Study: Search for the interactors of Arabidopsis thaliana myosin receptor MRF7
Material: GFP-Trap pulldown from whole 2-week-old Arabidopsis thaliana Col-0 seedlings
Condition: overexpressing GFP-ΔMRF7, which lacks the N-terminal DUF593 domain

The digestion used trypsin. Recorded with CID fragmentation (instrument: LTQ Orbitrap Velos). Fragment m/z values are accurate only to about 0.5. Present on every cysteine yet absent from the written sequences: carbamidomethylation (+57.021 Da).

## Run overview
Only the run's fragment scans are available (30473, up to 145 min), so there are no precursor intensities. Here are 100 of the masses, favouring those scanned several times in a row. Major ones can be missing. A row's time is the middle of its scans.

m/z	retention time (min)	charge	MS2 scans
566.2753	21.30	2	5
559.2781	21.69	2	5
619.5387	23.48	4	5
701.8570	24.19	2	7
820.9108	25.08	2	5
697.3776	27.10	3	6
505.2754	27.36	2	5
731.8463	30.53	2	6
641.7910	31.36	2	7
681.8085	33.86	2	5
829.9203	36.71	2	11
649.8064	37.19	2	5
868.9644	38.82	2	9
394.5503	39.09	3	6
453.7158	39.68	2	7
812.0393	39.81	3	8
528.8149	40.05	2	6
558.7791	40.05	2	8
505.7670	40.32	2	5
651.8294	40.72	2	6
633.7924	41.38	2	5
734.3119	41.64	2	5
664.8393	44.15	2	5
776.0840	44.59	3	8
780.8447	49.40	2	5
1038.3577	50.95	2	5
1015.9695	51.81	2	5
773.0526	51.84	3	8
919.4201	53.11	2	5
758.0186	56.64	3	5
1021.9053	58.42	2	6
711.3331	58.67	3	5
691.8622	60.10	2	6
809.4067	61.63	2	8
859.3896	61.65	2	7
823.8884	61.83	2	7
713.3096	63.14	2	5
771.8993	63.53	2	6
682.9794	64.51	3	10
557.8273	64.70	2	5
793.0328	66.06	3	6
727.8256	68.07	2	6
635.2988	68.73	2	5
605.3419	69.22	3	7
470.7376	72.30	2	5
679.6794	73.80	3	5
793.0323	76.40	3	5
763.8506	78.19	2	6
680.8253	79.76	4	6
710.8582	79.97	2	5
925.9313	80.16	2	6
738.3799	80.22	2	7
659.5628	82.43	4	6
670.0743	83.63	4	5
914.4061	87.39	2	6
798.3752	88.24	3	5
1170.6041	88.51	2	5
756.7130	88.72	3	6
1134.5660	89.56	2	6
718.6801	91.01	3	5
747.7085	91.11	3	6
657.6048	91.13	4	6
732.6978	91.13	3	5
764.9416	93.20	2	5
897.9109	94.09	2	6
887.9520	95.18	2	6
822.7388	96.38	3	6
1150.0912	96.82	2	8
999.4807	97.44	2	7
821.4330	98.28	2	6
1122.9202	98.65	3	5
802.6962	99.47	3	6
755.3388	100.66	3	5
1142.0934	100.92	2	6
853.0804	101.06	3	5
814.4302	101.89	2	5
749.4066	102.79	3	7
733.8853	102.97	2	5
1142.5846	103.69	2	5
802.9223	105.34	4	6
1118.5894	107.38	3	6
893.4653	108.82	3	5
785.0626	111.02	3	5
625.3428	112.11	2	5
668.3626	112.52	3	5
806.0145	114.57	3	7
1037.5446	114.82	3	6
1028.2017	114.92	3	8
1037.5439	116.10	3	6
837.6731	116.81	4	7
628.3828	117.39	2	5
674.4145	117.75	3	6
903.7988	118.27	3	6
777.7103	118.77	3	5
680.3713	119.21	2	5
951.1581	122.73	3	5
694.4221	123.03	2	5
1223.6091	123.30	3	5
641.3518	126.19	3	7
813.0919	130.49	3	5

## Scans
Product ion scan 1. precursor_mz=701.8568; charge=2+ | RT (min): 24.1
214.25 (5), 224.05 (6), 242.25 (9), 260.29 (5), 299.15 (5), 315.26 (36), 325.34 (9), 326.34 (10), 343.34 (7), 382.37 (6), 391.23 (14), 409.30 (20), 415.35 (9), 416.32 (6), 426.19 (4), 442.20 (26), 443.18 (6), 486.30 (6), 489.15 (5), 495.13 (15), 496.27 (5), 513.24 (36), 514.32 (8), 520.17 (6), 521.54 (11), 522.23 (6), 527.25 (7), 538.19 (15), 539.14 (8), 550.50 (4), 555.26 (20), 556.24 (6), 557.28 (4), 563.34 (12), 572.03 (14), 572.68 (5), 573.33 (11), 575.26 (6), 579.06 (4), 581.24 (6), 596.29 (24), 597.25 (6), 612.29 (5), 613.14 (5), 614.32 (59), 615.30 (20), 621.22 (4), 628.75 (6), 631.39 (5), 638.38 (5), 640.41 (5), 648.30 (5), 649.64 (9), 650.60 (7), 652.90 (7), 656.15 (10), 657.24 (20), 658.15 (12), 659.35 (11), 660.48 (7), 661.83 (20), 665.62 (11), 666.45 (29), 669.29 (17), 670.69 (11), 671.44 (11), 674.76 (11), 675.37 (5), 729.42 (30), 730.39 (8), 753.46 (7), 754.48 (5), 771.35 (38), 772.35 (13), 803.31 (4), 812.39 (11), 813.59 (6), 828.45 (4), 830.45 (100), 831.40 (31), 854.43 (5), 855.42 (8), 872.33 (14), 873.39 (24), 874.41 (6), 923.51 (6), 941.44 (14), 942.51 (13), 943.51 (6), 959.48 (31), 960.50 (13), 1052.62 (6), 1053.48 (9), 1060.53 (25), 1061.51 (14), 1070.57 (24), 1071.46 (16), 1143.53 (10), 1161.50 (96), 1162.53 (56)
ID: QITTETDTPTPAK, almost certain
Source protein: Ferredoxin--NADP reductase, leaf isozyme 2, chloroplastic (LFNR2, Q8W493)
Peak labels: 513.24 y5, 614.32 y6, 729.42 y7, 830.45 y8, 959.48 y9, 1060.53 y10, 1161.50 y11, 242.25 b2, 343.34 b3, 573.33 b5, 812.39 y8-H2O, 941.44 y9-H2O, 1143.53 y11-H2O, 224.05 b2-H2O, 426.19 b4-H2O, 555.26 b5-H2O, 657.24 b6-NH3, 771.35 b7-H2O, 872.33 b8-H2O, 873.39 b8-NH3, 1070.57 b10-H2O, 214.25 a2, 315.26 y3 or a3, 514.32 y5 iso1, 615.30 y6 iso1, 730.39 y7 iso1, 831.40 y8 iso1, 874.41 b8-NH3 iso1, 960.50 y9 iso1, 1061.51 y10 iso1, 1162.53 y11 iso1

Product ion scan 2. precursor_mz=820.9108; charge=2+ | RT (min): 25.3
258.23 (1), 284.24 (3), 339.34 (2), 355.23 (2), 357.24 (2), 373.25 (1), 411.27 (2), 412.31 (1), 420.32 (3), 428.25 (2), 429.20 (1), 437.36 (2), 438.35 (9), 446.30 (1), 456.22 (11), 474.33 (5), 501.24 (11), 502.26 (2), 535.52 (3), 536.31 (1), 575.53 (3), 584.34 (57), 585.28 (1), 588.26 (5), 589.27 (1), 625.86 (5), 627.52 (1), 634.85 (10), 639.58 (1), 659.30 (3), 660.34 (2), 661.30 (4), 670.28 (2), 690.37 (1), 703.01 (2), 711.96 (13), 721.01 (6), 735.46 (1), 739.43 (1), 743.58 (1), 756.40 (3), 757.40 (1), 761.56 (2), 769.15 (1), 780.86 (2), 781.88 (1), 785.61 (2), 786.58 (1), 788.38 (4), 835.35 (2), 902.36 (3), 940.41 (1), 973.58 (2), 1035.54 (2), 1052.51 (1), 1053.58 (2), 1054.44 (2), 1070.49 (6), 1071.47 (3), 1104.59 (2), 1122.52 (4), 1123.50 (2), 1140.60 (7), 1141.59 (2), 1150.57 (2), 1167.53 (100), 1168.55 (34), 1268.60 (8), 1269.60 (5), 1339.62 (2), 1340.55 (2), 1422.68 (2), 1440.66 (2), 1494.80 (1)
ID: TVTATPPANEASPEQK, almost certain
Source protein: Protochlorophyllide reductase C, chloroplastic (PORC, O48741)
Peak labels: 501.24 y4, 588.26 y5, 659.30 y6, 788.38 y7, 902.36 y8, 1070.49 y10, 1167.53 y11, 584.34 y11++, 1268.60 y12, 634.85 y12++, 1339.62 y13, 1440.66 y14, 721.01 y14++, 474.33 b5, 1053.58 b11, 1140.60 b12, 1150.57 y11-NH3, 625.86 y12-H2O++, 661.30 y13-H2O++, 711.96 y14-H2O++, 284.24 b3-H2O, 355.23 b4-H2O, 456.22 b5-H2O, 835.35 b9-H2O, 1122.52 b12-H2O, 502.26 y4 iso1, 589.27 y5 iso1, 1054.44 b11 iso1, 1071.47 y10 iso1, 1141.59 b12 iso1, 1168.55 y11 iso1, 1269.60 y12 iso1, 1340.55 y13 iso1

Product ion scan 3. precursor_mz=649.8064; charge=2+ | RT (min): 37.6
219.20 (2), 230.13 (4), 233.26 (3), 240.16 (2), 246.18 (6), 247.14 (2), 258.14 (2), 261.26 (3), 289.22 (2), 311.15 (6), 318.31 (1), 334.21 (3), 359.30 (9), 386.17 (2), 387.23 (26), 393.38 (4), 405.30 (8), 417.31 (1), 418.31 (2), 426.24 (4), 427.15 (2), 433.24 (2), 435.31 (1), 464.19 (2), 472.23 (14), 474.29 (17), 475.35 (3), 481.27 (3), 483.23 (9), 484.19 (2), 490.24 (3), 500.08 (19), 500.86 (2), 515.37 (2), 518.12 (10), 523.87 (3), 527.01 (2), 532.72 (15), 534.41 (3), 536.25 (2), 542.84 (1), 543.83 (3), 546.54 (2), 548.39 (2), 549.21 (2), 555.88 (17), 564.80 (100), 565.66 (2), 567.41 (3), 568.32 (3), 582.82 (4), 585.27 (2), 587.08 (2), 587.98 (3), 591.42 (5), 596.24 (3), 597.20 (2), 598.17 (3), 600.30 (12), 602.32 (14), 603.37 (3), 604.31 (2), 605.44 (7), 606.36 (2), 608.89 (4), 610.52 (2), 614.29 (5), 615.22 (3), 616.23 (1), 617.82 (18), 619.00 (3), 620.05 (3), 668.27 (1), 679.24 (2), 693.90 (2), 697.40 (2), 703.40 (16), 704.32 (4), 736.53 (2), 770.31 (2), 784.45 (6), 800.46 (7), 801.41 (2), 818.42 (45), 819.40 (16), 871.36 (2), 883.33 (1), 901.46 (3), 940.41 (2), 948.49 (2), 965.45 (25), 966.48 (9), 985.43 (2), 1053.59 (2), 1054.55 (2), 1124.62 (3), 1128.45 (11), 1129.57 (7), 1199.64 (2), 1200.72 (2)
ID: VAYM(ox)DTQDIAR, almost certain
Source protein: hypothetical protein (AT9943_LOCUS17567, A0A7G2F3G0)
Peak labels: 246.18 y2, 359.30 y3, 474.29 y4, 602.32 y5, 703.40 y6, 818.42 y7, 965.45 y8, 483.23 y8++, 1128.45 y9, 564.80 y9++, 600.30 y10++, 334.21 b3, 481.27 b4, 596.24 b5, 697.40 b6, 940.41 b8, 1053.59 b9, 1124.62 b10, 585.27 y5-NH3, 800.46 y7-H2O, 555.88 y9-H2O++, 475.35 y4 iso1, 603.37 y5 iso1, 704.32 y6 iso1, 819.40 y7 iso1, 966.48 y8 iso1, 1054.55 b9 iso1, 1129.57 y9 iso1

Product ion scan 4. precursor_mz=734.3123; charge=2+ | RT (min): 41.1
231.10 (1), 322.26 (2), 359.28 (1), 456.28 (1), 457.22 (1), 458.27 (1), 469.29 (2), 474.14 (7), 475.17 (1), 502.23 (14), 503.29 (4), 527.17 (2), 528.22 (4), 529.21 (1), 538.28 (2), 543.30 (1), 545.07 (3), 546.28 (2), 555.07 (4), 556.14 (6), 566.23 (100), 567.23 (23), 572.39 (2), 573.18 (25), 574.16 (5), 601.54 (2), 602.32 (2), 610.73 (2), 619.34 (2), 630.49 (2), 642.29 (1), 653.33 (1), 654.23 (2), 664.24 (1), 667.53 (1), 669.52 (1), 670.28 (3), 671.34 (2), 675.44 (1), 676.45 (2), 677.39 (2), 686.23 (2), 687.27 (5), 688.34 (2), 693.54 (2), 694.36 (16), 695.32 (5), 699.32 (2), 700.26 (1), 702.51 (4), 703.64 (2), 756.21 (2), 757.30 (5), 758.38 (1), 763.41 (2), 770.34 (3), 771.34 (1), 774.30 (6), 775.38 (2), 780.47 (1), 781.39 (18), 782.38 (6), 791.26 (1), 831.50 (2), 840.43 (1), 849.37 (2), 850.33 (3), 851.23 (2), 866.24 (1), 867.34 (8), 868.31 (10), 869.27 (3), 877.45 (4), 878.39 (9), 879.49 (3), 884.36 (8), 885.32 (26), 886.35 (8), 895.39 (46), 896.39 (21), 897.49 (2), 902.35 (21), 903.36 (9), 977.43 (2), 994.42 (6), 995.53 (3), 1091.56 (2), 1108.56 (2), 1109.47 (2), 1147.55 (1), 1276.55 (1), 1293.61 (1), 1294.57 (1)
ID: DDENVNSQPFM(ox)R, almost certain
Source protein: Ribulose bisphosphate carboxylase large chain (rbcL, O03042) (or a close relative)
Peak labels: 322.26 y2, 469.29 y3, 566.23 y4, 694.36 y5, 781.39 y6, 895.39 y7, 994.42 y8, 1108.56 y9, 619.34 y10++, 474.14 b4, 573.18 b5, 687.27 b6, 774.30 b7, 902.35 b8, 877.45 y7-H2O, 878.39 y7-NH3, 556.14 b5-NH3, 670.28 b6-NH3, 756.21 b7-H2O, 757.30 b7-NH3, 884.36 b8-H2O, 885.32 b8-NH3, 475.17 b4 iso1, 567.23 y4 iso1, 574.16 b5 iso1, 671.34 b6-NH3 iso1, 688.34 b6 iso1, 695.32 y5 iso1, 758.38 b7-NH3 iso1, 775.38 b7 iso1, 782.38 y6 iso1, 879.49 y7-NH3 iso1, 886.35 b8-NH3 iso1, 896.39 y7 iso1, 903.36 b8 iso1, 995.53 y8 iso1, 1109.47 y9 iso1

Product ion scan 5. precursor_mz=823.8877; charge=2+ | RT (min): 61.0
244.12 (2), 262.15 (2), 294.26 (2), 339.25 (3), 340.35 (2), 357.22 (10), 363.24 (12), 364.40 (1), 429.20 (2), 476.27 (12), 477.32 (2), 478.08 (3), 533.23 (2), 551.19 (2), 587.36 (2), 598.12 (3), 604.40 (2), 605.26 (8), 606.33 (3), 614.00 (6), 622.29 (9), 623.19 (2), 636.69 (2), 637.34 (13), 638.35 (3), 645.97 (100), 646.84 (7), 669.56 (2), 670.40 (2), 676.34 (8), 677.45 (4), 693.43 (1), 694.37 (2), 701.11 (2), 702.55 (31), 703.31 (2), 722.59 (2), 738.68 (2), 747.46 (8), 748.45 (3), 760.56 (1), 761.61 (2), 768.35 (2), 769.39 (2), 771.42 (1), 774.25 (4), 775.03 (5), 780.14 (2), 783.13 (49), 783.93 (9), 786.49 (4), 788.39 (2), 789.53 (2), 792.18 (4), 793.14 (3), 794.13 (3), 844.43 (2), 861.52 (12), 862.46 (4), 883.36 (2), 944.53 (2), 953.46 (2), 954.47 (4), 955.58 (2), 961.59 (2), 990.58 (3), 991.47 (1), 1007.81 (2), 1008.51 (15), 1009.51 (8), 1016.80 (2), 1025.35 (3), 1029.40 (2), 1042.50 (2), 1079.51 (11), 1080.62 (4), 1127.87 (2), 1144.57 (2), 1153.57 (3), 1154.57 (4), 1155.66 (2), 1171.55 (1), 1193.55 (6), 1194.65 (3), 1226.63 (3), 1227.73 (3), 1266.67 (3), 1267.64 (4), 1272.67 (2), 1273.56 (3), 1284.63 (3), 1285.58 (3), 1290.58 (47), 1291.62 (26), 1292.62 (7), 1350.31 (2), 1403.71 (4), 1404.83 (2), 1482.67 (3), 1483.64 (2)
ID: QDLPNAM(ox)NAAEITDK, almost certain
Source protein: ADP-ribosylation factor 1 (ARF1, P36397) (or a close relative)
Peak labels: 262.15 y2, 363.24 y3, 476.27 y4, 605.26 y5, 676.34 y6, 747.46 y7, 861.52 y8, 1008.51 y9, 1079.51 y10, 1193.55 y11, 1290.58 y12, 645.97 y12++, 1403.71 y13, 702.55 y13++, 357.22 b3, 786.49 b7, 1042.50 b10, 1171.55 b11, 1284.63 b12, 587.36 y5-H2O, 844.43 y8-NH3, 1273.56 y12-NH3, 339.25 b3-H2O, 551.19 b5-NH3, 622.29 b6-NH3, 769.39 b7-NH3, 954.47 b9-NH3, 1025.35 b10-NH3, 1153.57 b11-H2O, 1154.57 b11-NH3, 1266.67 b12-H2O, 1267.64 b12-NH3, 1482.67 b14-H2O, 364.40 y3 iso1, 477.32 y4 iso1, 606.33 y5 iso1, 623.19 b6-NH3 iso1, 677.45 y6 iso1, 748.45 y7 iso1, 862.46 y8 iso1, 955.58 b9-NH3 iso1, 1009.51 y9 iso1, 1080.62 y10 iso1, 1155.66 b11-NH3 iso1, 1194.65 y11 iso1, 1291.62 y12 iso1, 1404.83 y13 iso1

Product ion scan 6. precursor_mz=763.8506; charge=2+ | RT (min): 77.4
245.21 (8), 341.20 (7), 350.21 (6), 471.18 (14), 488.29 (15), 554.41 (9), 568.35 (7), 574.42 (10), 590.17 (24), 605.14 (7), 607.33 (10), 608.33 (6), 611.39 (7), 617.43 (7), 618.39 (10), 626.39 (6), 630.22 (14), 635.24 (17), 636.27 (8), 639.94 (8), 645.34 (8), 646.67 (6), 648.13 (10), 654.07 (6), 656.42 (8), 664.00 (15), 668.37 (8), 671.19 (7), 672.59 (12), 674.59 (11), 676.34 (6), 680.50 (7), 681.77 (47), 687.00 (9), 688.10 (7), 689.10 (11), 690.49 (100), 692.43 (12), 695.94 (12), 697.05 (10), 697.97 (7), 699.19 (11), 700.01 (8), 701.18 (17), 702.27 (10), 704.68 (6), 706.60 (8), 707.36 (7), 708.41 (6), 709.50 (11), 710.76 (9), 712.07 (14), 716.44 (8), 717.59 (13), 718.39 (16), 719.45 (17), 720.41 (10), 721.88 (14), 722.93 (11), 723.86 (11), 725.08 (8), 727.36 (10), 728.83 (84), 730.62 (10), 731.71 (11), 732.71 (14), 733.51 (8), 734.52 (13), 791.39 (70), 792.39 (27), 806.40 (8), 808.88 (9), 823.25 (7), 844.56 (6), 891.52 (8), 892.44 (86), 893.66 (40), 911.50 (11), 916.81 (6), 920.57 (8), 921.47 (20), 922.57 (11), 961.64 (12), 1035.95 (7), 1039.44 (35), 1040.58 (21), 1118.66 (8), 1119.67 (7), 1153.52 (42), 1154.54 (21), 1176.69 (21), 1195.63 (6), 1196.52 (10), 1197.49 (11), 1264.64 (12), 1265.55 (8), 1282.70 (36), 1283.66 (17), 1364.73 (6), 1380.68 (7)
ID: FPENFTGCQDLAK, almost certain
Source protein: Photosystem I reaction center subunit N, chloroplastic (PSAN, P49107)
Peak labels: 574.42 y5, 734.52 y6, 791.39 y7, 892.44 y8, 1039.44 y9, 1153.52 y10, 1282.70 y11, 690.49 y12++, 245.21 b2, 488.29 b4, 635.24 b5, 1196.52 b10, 1380.68 b12, 716.44 y6-H2O, 1264.64 y11-H2O, 471.18 b4-NH3, 617.43 b5-H2O, 618.39 b5-NH3, 718.39 b6-H2O, 607.33 a5, 636.27 b5 iso1, 792.39 y7 iso1, 1040.58 y9 iso1, 1154.54 y10 iso1, 1283.66 y11 iso1

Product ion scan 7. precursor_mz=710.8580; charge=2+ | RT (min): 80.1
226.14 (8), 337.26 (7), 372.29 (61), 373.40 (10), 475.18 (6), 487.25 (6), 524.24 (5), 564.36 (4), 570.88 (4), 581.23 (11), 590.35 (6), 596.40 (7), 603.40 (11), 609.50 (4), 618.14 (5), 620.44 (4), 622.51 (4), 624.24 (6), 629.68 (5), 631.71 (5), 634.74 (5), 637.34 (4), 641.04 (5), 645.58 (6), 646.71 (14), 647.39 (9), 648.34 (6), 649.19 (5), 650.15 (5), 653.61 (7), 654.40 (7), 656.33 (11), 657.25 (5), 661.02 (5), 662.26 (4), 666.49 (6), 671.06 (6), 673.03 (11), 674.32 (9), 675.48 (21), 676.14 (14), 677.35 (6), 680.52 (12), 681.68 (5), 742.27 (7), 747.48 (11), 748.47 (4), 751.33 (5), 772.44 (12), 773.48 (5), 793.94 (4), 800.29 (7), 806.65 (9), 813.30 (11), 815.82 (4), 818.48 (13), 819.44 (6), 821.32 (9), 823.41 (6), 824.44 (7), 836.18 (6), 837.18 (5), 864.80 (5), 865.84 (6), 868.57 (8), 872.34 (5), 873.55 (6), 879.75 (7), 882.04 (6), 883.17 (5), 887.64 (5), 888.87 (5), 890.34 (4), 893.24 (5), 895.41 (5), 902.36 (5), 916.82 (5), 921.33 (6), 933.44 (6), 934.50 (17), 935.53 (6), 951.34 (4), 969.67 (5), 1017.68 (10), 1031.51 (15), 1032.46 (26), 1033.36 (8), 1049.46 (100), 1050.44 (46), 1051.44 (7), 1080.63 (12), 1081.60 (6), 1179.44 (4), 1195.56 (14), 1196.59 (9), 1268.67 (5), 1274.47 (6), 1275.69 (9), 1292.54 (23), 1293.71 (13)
ID: KPDFDAFIDPQK, almost certain
Source protein: Phosphoribulokinase, chloroplastic (At1g32060, P25697)
Peak labels: 372.29 y3, 487.25 y4, 747.48 y6, 818.48 y7, 933.44 y8, 1080.63 y9, 1195.56 y10, 1292.54 y11, 226.14 b2, 603.40 b5, 674.32 b6, 821.32 b7, 934.50 b8, 1049.46 b9, 1275.69 y11-NH3, 656.33 b6-H2O, 1031.51 b9-H2O, 1032.46 b9-NH3, 373.40 y3 iso1, 748.47 y6 iso1, 819.44 y7 iso1, 935.53 b8 iso1, 1033.36 b9-NH3 iso1, 1050.44 b9 iso1, 1081.60 y9 iso1, 1196.59 y10 iso1, 1293.71 y11 iso1

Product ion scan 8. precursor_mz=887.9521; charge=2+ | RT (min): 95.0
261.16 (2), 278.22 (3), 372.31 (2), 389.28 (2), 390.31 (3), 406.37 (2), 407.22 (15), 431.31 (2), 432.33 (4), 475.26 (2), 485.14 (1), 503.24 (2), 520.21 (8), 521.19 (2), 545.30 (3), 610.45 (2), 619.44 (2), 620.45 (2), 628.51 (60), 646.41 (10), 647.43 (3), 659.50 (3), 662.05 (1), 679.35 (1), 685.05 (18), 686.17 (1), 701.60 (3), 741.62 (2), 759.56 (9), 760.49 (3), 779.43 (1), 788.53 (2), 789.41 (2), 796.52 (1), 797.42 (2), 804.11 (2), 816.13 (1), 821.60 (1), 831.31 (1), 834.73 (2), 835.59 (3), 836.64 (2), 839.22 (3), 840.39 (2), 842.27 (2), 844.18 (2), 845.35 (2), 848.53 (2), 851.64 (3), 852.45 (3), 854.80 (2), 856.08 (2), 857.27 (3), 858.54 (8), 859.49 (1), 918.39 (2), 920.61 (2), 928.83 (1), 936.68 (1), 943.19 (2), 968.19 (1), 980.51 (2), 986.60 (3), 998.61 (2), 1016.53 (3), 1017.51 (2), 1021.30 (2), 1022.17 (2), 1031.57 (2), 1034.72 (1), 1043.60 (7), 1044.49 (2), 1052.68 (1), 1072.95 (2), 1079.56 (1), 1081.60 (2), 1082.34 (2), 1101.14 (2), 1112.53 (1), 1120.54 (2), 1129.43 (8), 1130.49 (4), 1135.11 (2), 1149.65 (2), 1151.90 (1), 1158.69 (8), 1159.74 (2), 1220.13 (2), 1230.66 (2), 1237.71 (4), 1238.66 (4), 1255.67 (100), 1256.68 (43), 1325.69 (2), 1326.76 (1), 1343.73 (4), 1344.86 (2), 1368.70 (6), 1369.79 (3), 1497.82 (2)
ID: NYELPDGQVITIGAER, almost certain
Source protein: Actin-7 (ACT7, P53492) (or a close relative)
Peak labels: 432.33 y4, 545.30 y5, 646.41 y6, 759.56 y7, 858.54 y8, 986.60 y9, 1043.60 y10, 1158.69 y11, 1255.67 y12, 628.51 y12++, 1368.70 y13, 685.05 y13++, 1497.82 y14, 278.22 b2, 407.22 b3, 520.21 b4, 1016.53 b9, 1343.73 b12, 1237.71 y12-H2O, 261.16 b2-NH3, 390.31 b3-NH3, 521.19 b4 iso1, 647.43 y6 iso1, 760.49 y7 iso1, 859.49 y8 iso1, 1017.51 b9 iso1, 1044.49 y10 iso1, 1159.74 y11 iso1, 1256.68 y12 iso1, 1344.86 b12 iso1, 1369.79 y13 iso1

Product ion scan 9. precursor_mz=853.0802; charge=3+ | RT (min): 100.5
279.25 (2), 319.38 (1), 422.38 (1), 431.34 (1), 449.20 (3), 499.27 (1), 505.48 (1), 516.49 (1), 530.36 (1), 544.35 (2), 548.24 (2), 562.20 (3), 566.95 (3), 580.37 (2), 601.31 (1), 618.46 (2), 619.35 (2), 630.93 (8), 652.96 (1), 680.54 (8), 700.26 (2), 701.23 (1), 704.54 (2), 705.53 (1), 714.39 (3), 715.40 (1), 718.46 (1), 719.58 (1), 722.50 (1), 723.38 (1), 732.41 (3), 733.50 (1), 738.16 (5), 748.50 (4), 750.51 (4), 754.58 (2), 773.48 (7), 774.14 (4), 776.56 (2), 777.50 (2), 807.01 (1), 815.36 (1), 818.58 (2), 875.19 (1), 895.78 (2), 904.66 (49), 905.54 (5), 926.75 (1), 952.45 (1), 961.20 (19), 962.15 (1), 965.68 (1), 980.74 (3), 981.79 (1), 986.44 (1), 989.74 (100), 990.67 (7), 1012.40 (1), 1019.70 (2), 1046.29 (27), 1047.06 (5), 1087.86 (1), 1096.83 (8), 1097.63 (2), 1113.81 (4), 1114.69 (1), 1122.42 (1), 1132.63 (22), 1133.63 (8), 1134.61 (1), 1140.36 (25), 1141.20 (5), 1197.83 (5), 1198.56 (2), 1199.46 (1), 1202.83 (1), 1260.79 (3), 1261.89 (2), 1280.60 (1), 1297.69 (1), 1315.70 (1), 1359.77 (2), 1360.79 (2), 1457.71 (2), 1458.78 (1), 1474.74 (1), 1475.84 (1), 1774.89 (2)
ID: YDSTLGIFDADVKPSGDSALSVDGK, almost certain
Source protein: Glyceraldehyde-3-phosphate dehydrogenase GAPA2, chloroplastic (GAPA2, Q9LPW0)
Peak labels: 618.46 y6, 776.56 y8, 1132.63 y12, 566.95 y12++, 1260.79 y13, 630.93 y13++, 1359.77 y14, 680.54 y14++, 738.16 y15++, 773.48 y16++, 904.66 y18++, 961.20 y19++, 989.74 y20++, 1046.29 y21++, 1096.83 y22++, 1140.36 y23++, 279.25 b2, 580.37 b5, 750.51 b7, 1198.56 b11, 562.20 b5-H2O, 619.35 b6-H2O, 732.41 b7-H2O, 733.50 b7-H2O iso1, 1133.63 y12 iso1, 1199.46 b11 iso1, 1261.89 y13 iso1, 1360.79 y14 iso1

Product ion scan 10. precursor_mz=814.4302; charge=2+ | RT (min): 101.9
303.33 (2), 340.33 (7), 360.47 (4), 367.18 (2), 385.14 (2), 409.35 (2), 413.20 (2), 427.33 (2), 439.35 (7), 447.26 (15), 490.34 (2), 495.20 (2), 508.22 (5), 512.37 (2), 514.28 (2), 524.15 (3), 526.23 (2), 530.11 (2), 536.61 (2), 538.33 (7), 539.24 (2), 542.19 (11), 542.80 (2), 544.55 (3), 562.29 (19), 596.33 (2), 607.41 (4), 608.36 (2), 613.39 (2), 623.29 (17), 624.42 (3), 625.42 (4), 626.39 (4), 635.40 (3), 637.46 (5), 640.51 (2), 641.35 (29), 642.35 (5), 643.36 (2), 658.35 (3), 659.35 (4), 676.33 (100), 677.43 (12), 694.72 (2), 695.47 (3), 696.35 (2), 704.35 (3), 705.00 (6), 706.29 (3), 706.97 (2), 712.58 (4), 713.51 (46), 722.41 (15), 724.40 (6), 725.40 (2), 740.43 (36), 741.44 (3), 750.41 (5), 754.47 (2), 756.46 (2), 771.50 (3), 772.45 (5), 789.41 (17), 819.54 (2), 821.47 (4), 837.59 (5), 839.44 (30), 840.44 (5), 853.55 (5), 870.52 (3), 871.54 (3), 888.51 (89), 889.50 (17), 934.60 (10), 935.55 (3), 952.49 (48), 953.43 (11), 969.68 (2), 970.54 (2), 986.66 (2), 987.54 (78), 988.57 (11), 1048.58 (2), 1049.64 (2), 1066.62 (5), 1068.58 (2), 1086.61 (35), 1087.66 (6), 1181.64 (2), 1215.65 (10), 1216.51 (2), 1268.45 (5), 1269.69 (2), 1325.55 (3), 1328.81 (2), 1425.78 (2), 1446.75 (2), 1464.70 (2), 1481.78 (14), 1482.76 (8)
ID: DSPLEVVVLNDSGGVK, almost certain
Source protein: Glyceraldehyde-3-phosphate dehydrogenase GAPB, chloroplastic (GAPB, P25857)
Peak labels: 303.33 y3, 447.26 y5, 562.29 y6, 676.33 y7, 789.41 y8, 888.51 y9, 987.54 y10, 1086.61 y11, 1215.65 y12, 1425.78 y14, 713.51 y14++, 413.20 b4, 542.19 b5, 641.35 b6, 740.43 b7, 839.44 b8, 952.49 b9, 1066.62 b10, 1181.64 b11, 1481.78 b15, 658.35 y7-H2O, 659.35 y7-NH3, 771.50 y8-H2O, 772.45 y8-NH3, 870.52 y9-H2O, 871.54 y9-NH3, 1068.58 y11-H2O, 524.15 b5-H2O, 623.29 b6-H2O, 722.41 b7-H2O, 821.47 b8-H2O, 934.60 b9-H2O, 1048.58 b10-H2O, 1464.70 b15-NH3, 514.28 a5, 613.39 a6, 624.42 b6-H2O iso1, 642.35 b6 iso1, 677.43 y7 iso1, 741.44 b7 iso1, 840.44 b8 iso1, 889.50 y9 iso1, 935.55 b9-H2O iso1, 953.43 b9 iso1, 988.57 y10 iso1, 1087.66 y11 iso1, 1216.51 y12 iso1, 1482.76 b15 iso1

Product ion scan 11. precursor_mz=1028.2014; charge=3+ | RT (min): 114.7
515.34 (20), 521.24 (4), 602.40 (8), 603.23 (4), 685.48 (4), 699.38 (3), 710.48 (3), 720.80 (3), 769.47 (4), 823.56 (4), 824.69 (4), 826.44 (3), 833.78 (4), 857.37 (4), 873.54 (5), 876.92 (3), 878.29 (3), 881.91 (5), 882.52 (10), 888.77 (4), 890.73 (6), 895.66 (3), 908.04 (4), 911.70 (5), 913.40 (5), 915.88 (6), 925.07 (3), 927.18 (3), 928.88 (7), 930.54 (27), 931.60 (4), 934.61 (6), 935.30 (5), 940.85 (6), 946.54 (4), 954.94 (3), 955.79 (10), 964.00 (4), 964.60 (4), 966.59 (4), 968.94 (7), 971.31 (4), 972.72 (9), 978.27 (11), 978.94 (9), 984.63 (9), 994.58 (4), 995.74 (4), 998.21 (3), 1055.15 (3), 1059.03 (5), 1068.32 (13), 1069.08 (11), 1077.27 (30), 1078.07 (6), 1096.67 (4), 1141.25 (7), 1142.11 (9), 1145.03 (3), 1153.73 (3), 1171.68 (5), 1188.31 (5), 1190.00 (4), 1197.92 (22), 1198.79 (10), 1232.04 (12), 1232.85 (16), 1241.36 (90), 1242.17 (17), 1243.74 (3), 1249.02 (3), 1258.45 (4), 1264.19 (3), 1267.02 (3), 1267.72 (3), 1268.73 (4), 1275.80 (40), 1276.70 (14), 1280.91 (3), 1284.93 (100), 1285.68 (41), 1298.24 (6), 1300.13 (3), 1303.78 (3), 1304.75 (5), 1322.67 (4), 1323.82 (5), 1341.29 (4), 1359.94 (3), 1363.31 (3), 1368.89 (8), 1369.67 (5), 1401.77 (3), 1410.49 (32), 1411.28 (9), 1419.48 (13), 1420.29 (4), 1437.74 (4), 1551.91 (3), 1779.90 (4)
ID: IITHPNFNGNTLDNDIM(ox)LIKLSSPATLN, almost certain
Source protein: Trypsin (P00761, Sus scrofa), a common contaminant
Peak labels: 515.34 y5, 602.40 y6, 930.54 y9, 1303.78 y12, 994.58 b9, 1322.67 b12, 1437.74 b13, 1779.90 b16, 964.00 b17++, 1077.27 b19++, 1141.25 b20++, 1197.92 b21++, 1241.36 b22++, 1284.93 b23++, 1419.48 b26++, 955.79 b17-NH3++, 1068.32 b19-H2O++, 1232.04 b22-H2O++, 1275.80 b23-H2O++, 1410.49 b26-H2O++, 984.63 b27+++ or y27-H2O+++, 931.60 y9 iso1

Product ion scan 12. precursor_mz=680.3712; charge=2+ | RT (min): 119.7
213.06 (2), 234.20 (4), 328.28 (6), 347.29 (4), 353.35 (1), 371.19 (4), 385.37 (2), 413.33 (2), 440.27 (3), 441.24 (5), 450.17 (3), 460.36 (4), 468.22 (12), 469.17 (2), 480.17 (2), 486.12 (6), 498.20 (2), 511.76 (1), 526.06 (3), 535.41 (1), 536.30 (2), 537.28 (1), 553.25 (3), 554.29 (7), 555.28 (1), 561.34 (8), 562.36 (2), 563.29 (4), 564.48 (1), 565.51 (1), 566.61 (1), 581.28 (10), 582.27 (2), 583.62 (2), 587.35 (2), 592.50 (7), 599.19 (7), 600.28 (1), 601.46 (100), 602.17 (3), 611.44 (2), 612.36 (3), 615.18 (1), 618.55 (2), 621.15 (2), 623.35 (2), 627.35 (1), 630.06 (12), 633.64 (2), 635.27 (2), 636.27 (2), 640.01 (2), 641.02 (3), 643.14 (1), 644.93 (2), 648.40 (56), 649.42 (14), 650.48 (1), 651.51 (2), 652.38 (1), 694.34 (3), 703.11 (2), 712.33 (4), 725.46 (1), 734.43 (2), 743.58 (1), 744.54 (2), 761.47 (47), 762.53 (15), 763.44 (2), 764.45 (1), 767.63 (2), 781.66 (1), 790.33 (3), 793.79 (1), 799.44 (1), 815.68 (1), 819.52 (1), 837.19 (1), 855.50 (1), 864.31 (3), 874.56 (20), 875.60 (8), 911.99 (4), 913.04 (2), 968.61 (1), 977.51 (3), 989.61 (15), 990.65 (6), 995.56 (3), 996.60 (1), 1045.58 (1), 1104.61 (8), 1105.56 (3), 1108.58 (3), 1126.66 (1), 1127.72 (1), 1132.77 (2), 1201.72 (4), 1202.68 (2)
ID: TGPDDLISTLLSK, almost certain
Source protein: Probable plastid-lipid-associated protein 8, chloroplastic (PAP8, Q941D3)
Peak labels: 234.20 y2, 347.29 y3, 460.36 y4, 561.34 y5, 648.40 y6, 761.47 y7, 874.56 y8, 989.61 y9, 1104.61 y10, 1201.72 y11, 601.46 y11++, 630.06 y12++, 371.19 b4, 486.12 b5, 599.19 b6, 712.33 b7, 468.22 b5-H2O, 581.28 b6-H2O, 694.34 b7-H2O, 995.56 b10-H2O, 1108.58 b11-H2O, 469.17 b5-H2O iso1, 562.36 y5 iso1, 582.27 b6-H2O iso1, 600.28 b6 iso1, 649.42 y6 iso1, 762.53 y7 iso1, 875.60 y8 iso1, 990.65 y9 iso1, 996.60 b10-H2O iso1, 1105.56 y10 iso1, 1202.68 y11 iso1

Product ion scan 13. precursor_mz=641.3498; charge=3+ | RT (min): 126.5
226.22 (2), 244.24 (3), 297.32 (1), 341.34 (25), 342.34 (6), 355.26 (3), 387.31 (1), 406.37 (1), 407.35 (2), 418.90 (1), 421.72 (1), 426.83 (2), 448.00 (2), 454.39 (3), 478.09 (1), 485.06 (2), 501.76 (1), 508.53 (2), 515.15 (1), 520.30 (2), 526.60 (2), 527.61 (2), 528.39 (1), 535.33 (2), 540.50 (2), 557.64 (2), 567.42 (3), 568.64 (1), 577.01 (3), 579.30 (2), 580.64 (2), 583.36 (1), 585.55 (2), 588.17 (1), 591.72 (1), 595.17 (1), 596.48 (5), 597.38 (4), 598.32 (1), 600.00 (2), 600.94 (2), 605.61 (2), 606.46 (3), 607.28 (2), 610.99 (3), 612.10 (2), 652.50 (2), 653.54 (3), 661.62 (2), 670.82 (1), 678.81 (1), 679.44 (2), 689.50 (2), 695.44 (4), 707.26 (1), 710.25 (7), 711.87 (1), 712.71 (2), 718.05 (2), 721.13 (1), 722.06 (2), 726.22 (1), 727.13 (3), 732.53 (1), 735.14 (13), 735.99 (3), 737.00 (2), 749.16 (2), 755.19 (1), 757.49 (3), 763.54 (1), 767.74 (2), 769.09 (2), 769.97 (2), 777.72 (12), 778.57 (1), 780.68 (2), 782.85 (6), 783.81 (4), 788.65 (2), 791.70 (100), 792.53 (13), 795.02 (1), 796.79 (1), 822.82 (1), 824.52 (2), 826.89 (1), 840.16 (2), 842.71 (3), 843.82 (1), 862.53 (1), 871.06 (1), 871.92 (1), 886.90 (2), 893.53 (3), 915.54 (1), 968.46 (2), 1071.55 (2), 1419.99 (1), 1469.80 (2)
ID: GFKDQIYDIFQLLPPK, almost certain
Source protein: Eukaryotic initiation factor 4A-1 (EIF4A1, P41376) (or a close relative)
Peak labels: 244.24 y2, 341.34 y3, 454.39 y4, 567.42 y5, 695.44 y6, 842.71 y7, 689.50 b6, 735.14 b12++, 791.70 b13++, 840.16 b14++, 226.22 y2-H2O, 843.82 y7 iso1

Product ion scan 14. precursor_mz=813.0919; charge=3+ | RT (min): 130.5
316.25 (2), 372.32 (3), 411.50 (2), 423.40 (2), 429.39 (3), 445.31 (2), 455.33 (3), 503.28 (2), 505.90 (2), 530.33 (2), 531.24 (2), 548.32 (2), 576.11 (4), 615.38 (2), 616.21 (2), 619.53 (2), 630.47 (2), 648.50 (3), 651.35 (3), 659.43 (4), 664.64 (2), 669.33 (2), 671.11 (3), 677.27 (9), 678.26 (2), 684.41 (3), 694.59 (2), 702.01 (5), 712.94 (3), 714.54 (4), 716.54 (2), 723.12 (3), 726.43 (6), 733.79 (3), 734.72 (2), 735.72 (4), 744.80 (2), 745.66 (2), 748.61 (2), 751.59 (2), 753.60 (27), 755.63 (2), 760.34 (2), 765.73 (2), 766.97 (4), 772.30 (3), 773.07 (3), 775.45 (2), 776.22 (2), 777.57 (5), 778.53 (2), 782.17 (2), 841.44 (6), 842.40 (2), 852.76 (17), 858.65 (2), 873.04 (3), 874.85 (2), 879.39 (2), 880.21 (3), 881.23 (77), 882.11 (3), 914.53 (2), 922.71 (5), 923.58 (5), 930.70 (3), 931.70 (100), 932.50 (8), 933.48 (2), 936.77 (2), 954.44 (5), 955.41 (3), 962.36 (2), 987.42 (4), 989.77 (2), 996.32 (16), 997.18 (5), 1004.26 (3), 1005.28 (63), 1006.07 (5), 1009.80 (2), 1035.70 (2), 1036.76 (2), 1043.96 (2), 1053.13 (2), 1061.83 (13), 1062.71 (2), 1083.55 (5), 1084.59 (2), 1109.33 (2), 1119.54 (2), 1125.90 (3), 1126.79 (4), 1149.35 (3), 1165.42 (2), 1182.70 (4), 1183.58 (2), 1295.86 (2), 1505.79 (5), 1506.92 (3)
ID: GEELFTGVVPILVELDGDVNGHK, almost certain
Source protein: Green fluorescent protein (GFP, P42212, Aequorea victoria)
Peak labels: 455.33 y4, 726.43 y7, 841.44 y8, 954.44 y9, 1083.55 y10, 1182.70 y11, 648.50 y12++, 1505.79 y14, 753.60 y14++, 852.76 y16++, 881.23 y17++, 931.70 y18++, 1005.28 y19++, 1061.83 y20++, 677.27 b6, 651.35 y6-H2O, 996.32 y19-H2O++, 548.32 a5, 678.26 b6 iso1, 842.40 y8 iso1, 955.41 y9 iso1, 1084.59 y10 iso1, 1183.58 y11 iso1, 1506.92 y14 iso1

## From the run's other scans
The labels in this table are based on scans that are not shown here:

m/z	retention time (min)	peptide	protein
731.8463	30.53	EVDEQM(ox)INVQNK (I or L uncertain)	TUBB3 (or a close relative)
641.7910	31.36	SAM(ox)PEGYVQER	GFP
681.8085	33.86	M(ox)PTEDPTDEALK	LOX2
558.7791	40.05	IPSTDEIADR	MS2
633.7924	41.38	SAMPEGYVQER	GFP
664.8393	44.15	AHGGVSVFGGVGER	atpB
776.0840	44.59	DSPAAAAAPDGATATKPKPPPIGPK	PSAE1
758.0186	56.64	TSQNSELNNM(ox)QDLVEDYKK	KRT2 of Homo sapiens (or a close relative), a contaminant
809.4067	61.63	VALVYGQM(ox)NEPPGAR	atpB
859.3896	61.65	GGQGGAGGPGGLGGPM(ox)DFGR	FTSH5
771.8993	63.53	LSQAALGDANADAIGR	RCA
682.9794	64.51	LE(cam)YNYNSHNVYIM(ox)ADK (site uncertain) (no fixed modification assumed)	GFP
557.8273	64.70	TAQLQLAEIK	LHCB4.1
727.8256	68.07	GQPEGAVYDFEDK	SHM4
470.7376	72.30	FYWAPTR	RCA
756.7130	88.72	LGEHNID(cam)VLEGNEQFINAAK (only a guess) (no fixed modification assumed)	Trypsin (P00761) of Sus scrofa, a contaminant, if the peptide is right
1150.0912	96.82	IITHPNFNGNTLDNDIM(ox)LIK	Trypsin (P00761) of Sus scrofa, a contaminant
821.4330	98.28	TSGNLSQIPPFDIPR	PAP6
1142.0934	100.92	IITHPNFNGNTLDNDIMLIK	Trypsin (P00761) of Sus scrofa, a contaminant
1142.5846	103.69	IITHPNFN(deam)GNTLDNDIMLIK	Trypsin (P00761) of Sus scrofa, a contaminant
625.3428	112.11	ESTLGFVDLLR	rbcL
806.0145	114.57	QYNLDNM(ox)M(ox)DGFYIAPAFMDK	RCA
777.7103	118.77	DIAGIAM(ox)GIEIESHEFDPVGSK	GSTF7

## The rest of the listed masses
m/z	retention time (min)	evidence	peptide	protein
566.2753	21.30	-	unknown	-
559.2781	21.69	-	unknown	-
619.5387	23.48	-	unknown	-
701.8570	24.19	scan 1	QITTETDTPTPAK	LFNR2
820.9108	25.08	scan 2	TVTATPPANEASPEQK	PORC
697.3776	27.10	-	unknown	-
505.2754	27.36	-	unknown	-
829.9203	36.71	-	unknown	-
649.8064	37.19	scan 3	VAYM(ox)DTQDIAR	hypothetical protein (A0A7G2F3G0)
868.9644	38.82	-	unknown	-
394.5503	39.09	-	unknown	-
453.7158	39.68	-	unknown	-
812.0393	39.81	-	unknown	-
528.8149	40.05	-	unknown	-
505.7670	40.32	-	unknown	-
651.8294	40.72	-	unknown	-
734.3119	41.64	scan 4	DDENVNSQPFM(ox)R	rbcL (or a close relative)
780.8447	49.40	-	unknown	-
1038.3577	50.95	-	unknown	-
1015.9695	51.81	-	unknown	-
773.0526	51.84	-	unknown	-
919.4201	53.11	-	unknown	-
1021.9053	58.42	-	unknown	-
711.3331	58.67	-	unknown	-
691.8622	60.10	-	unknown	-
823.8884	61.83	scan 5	QDLPNAM(ox)NAAEITDK	ARF1 (or a close relative)
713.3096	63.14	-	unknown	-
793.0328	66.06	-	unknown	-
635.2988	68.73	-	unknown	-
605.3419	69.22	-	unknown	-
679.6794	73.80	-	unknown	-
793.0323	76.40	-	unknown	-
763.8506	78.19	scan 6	FPENFTGCQDLAK	PSAN
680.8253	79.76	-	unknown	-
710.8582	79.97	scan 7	KPDFDAFIDPQK	At1g32060
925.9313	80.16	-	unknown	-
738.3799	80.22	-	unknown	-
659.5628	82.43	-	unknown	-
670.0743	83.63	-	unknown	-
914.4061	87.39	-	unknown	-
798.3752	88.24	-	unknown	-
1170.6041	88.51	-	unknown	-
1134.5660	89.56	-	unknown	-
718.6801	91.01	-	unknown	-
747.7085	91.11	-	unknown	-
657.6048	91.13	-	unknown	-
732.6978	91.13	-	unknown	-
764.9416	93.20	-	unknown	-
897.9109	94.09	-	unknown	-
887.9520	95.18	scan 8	NYELPDGQVITIGAER	ACT7 (or a close relative)
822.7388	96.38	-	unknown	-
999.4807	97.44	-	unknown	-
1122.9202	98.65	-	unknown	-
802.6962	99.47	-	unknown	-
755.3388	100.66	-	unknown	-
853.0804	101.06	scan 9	YDSTLGIFDADVKPSGDSALSVDGK	GAPA2
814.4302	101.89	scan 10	DSPLEVVVLNDSGGVK	GAPB
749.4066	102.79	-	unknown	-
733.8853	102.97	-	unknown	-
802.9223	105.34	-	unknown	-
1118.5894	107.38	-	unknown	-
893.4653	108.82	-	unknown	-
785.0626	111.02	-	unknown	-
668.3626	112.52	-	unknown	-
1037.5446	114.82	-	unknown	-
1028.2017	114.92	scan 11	IITHPNFNGNTLDNDIM(ox)LIKLSSPATLN	Trypsin (P00761) of Sus scrofa, a contaminant
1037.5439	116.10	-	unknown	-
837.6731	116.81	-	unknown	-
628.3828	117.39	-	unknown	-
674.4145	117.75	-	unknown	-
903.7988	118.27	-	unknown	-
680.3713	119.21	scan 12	TGPDDLISTLLSK	PAP8
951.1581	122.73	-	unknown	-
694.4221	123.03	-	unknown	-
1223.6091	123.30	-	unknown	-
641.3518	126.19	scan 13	GFKDQIYDIFQLLPPK	EIF4A1 (or a close relative)
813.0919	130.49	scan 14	GEELFTGVVPILVELDGDVNGHK	GFP

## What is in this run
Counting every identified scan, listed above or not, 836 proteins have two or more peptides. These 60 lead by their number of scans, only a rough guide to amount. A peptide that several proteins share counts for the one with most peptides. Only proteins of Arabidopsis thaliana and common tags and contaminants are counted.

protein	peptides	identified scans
Trypsin (P00761, Sus scrofa), a common contaminant	53	395
Green fluorescent protein (GFP, P42212, Aequorea victoria)	21	219
Ribulose bisphosphate carboxylase/oxygenase activase, chloroplastic (RCA, P10896)	43	171
Ribulose bisphosphate carboxylase large chain (rbcL, O03042)	36	159
ATP synthase subunit beta, chloroplastic (atpB, P19366)	32	157
Lipoxygenase 2, chloroplastic (LOX2, P38418)	53	134
Keratin, type II cytoskeletal 1 (KRT1, P04264, Homo sapiens), a common contaminant	40	112
ATP synthase subunit alpha, chloroplastic (atpA, P56757)	29	100
GTD-binding domain-containing protein (At2g24140, A0A1P8AZT2)	21	97
Chlorophyll a-b binding protein CP26, chloroplastic (LHCB5, Q9XF89)	20	91
Transketolase-1, chloroplastic (TKL-1, Q8RWV0)	37	88
Glyceraldehyde-3-phosphate dehydrogenase GAPA1, chloroplastic (GAPA1, P25856)	32	87
Cytochrome f (petA, P56771)	28	83
Keratin, type I cytoskeletal 10 (KRT10, P13645, Homo sapiens), a common contaminant	32	71
Phosphoglycerate kinase 1, chloroplastic (PGK1, Q9LD57)	29	69
Glyceraldehyde-3-phosphate dehydrogenase GAPC1, cytosolic (GAPC1, P25858)	24	66
Chaperone protein ClpC1, chloroplastic (CLPC1, Q9FI56)	34	65
Keratin, type I cytoskeletal 9 (KRT9, P35527, Homo sapiens), a common contaminant	24	64
Glutamine synthetase, chloroplastic/mitochondrial (GLN2, Q43127)	22	64
Elongation factor Tu, chloroplastic (TUFA, P17745)	19	60
Glyceraldehyde-3-phosphate dehydrogenase GAPB, chloroplastic (GAPB, P25857)	19	59
Photosystem II CP43 reaction center protein (psbC, P56778)	18	59
Oxygen-evolving enhancer protein 1-1, chloroplastic (PSBO1, P23321)	21	58
5-methyltetrahydropteroyltriglutamate--homocysteine methyltransferase 1 (MS1, O50008)	27	56
Chlorophyll a-b binding protein CP29.1, chloroplastic (LHCB4.1, Q07473)	14	55
Clathrin heavy chain 1 (CHC1, Q0WNJ6)	39	54
Elongation factor 1-alpha 1 (A1, P0DH99)	21	54
Tubulin beta-4 chain (TUBB4, P24636)	21	52
Allene oxide synthase, chloroplastic (CYP74A, Q96242)	25	50
Keratin, type II cytoskeletal 2 epidermal (KRT2, P35908, Homo sapiens), a common contaminant	23	50
Catalase-3 (CAT3, Q42547)	19	50
Beta carbonic anhydrase 2, chloroplastic (BCA2, P42737)	17	50
Photosystem II CP47 reaction center protein (psbB, P56777)	13	48
Chlorophyll a-b binding protein 2, chloroplastic (LHCB1.1, P0CJ48) (or a close relative)	16	47
Myrosinase 2 (TGG2, Q9C5C2)	23	46
Ferredoxin--NADP reductase, leaf isozyme 1, chloroplastic (LFNR1, Q9FKW6)	21	45
Photosystem I reaction center subunit II-1, chloroplastic (psaD1, Q9S7H1)	12	45
Ribulose bisphosphate carboxylase small subunit 1A, chloroplastic (RBCS-1A, P10795)	17	44
Eukaryotic initiation factor 4A-1 (EIF4A1, P41376)	19	42
Heat shock protein 90-2 (HSP90-2, P55737)	20	41
ATP synthase subunit delta, chloroplastic (ATPD, Q9SSS9)	16	40
Actin-7 (ACT7, P53492)	17	39
Glycolate oxidase 2 (GLO2, Q9LRS0)	17	38
Heat shock protein 90-5, chloroplastic (HSP90-5, Q9SIF2)	21	37
ATP synthase gamma chain 1, chloroplastic (ATPC1, Q01908)	14	37
Photosystem II protein D1 (psbA, P83755)	10	36
Patellin-1 (PATL1, Q56WK6)	19	35
Protein PLASTID TRANSCRIPTIONALLY ACTIVE 16, chloroplastic (PTAC16, Q9STF2)	18	35
Molybdopterin biosynthesis protein CNX1 (CNX1, Q39054)	17	35
Mitochondrial dicarboxylate/tricarboxylate transporter DTC (DTC, Q9C5M0)	13	35
Photosystem I P700 chlorophyll a apoprotein A2 (psaB, P56767)	10	35
Chaperonin 60 subunit beta 1, chloroplastic (CPN60B1, P21240)	19	34
Tubulin alpha-2 chain (TUBA2, B9DGT7)	16	34
ATP-dependent zinc metalloprotease FTSH 5, chloroplastic (FTSH5, Q9FH02)	17	33
Elongation factor G, chloroplastic (CPEFG, Q9SI75)	21	32
Heat shock 70 kDa protein 3 (HSP70-3, O65719)	16	32
Ferredoxin--NADP reductase, leaf isozyme 2, chloroplastic (LFNR2, Q8W493)	13	32
ATP synthase subunit b, chloroplastic (atpF, P56759)	12	32
hypothetical protein (AT9943_LOCUS17567, A0A7G2F3G0)	18	31
ADP,ATP carrier protein 1, mitochondrial (AAC1, P31167)	17	31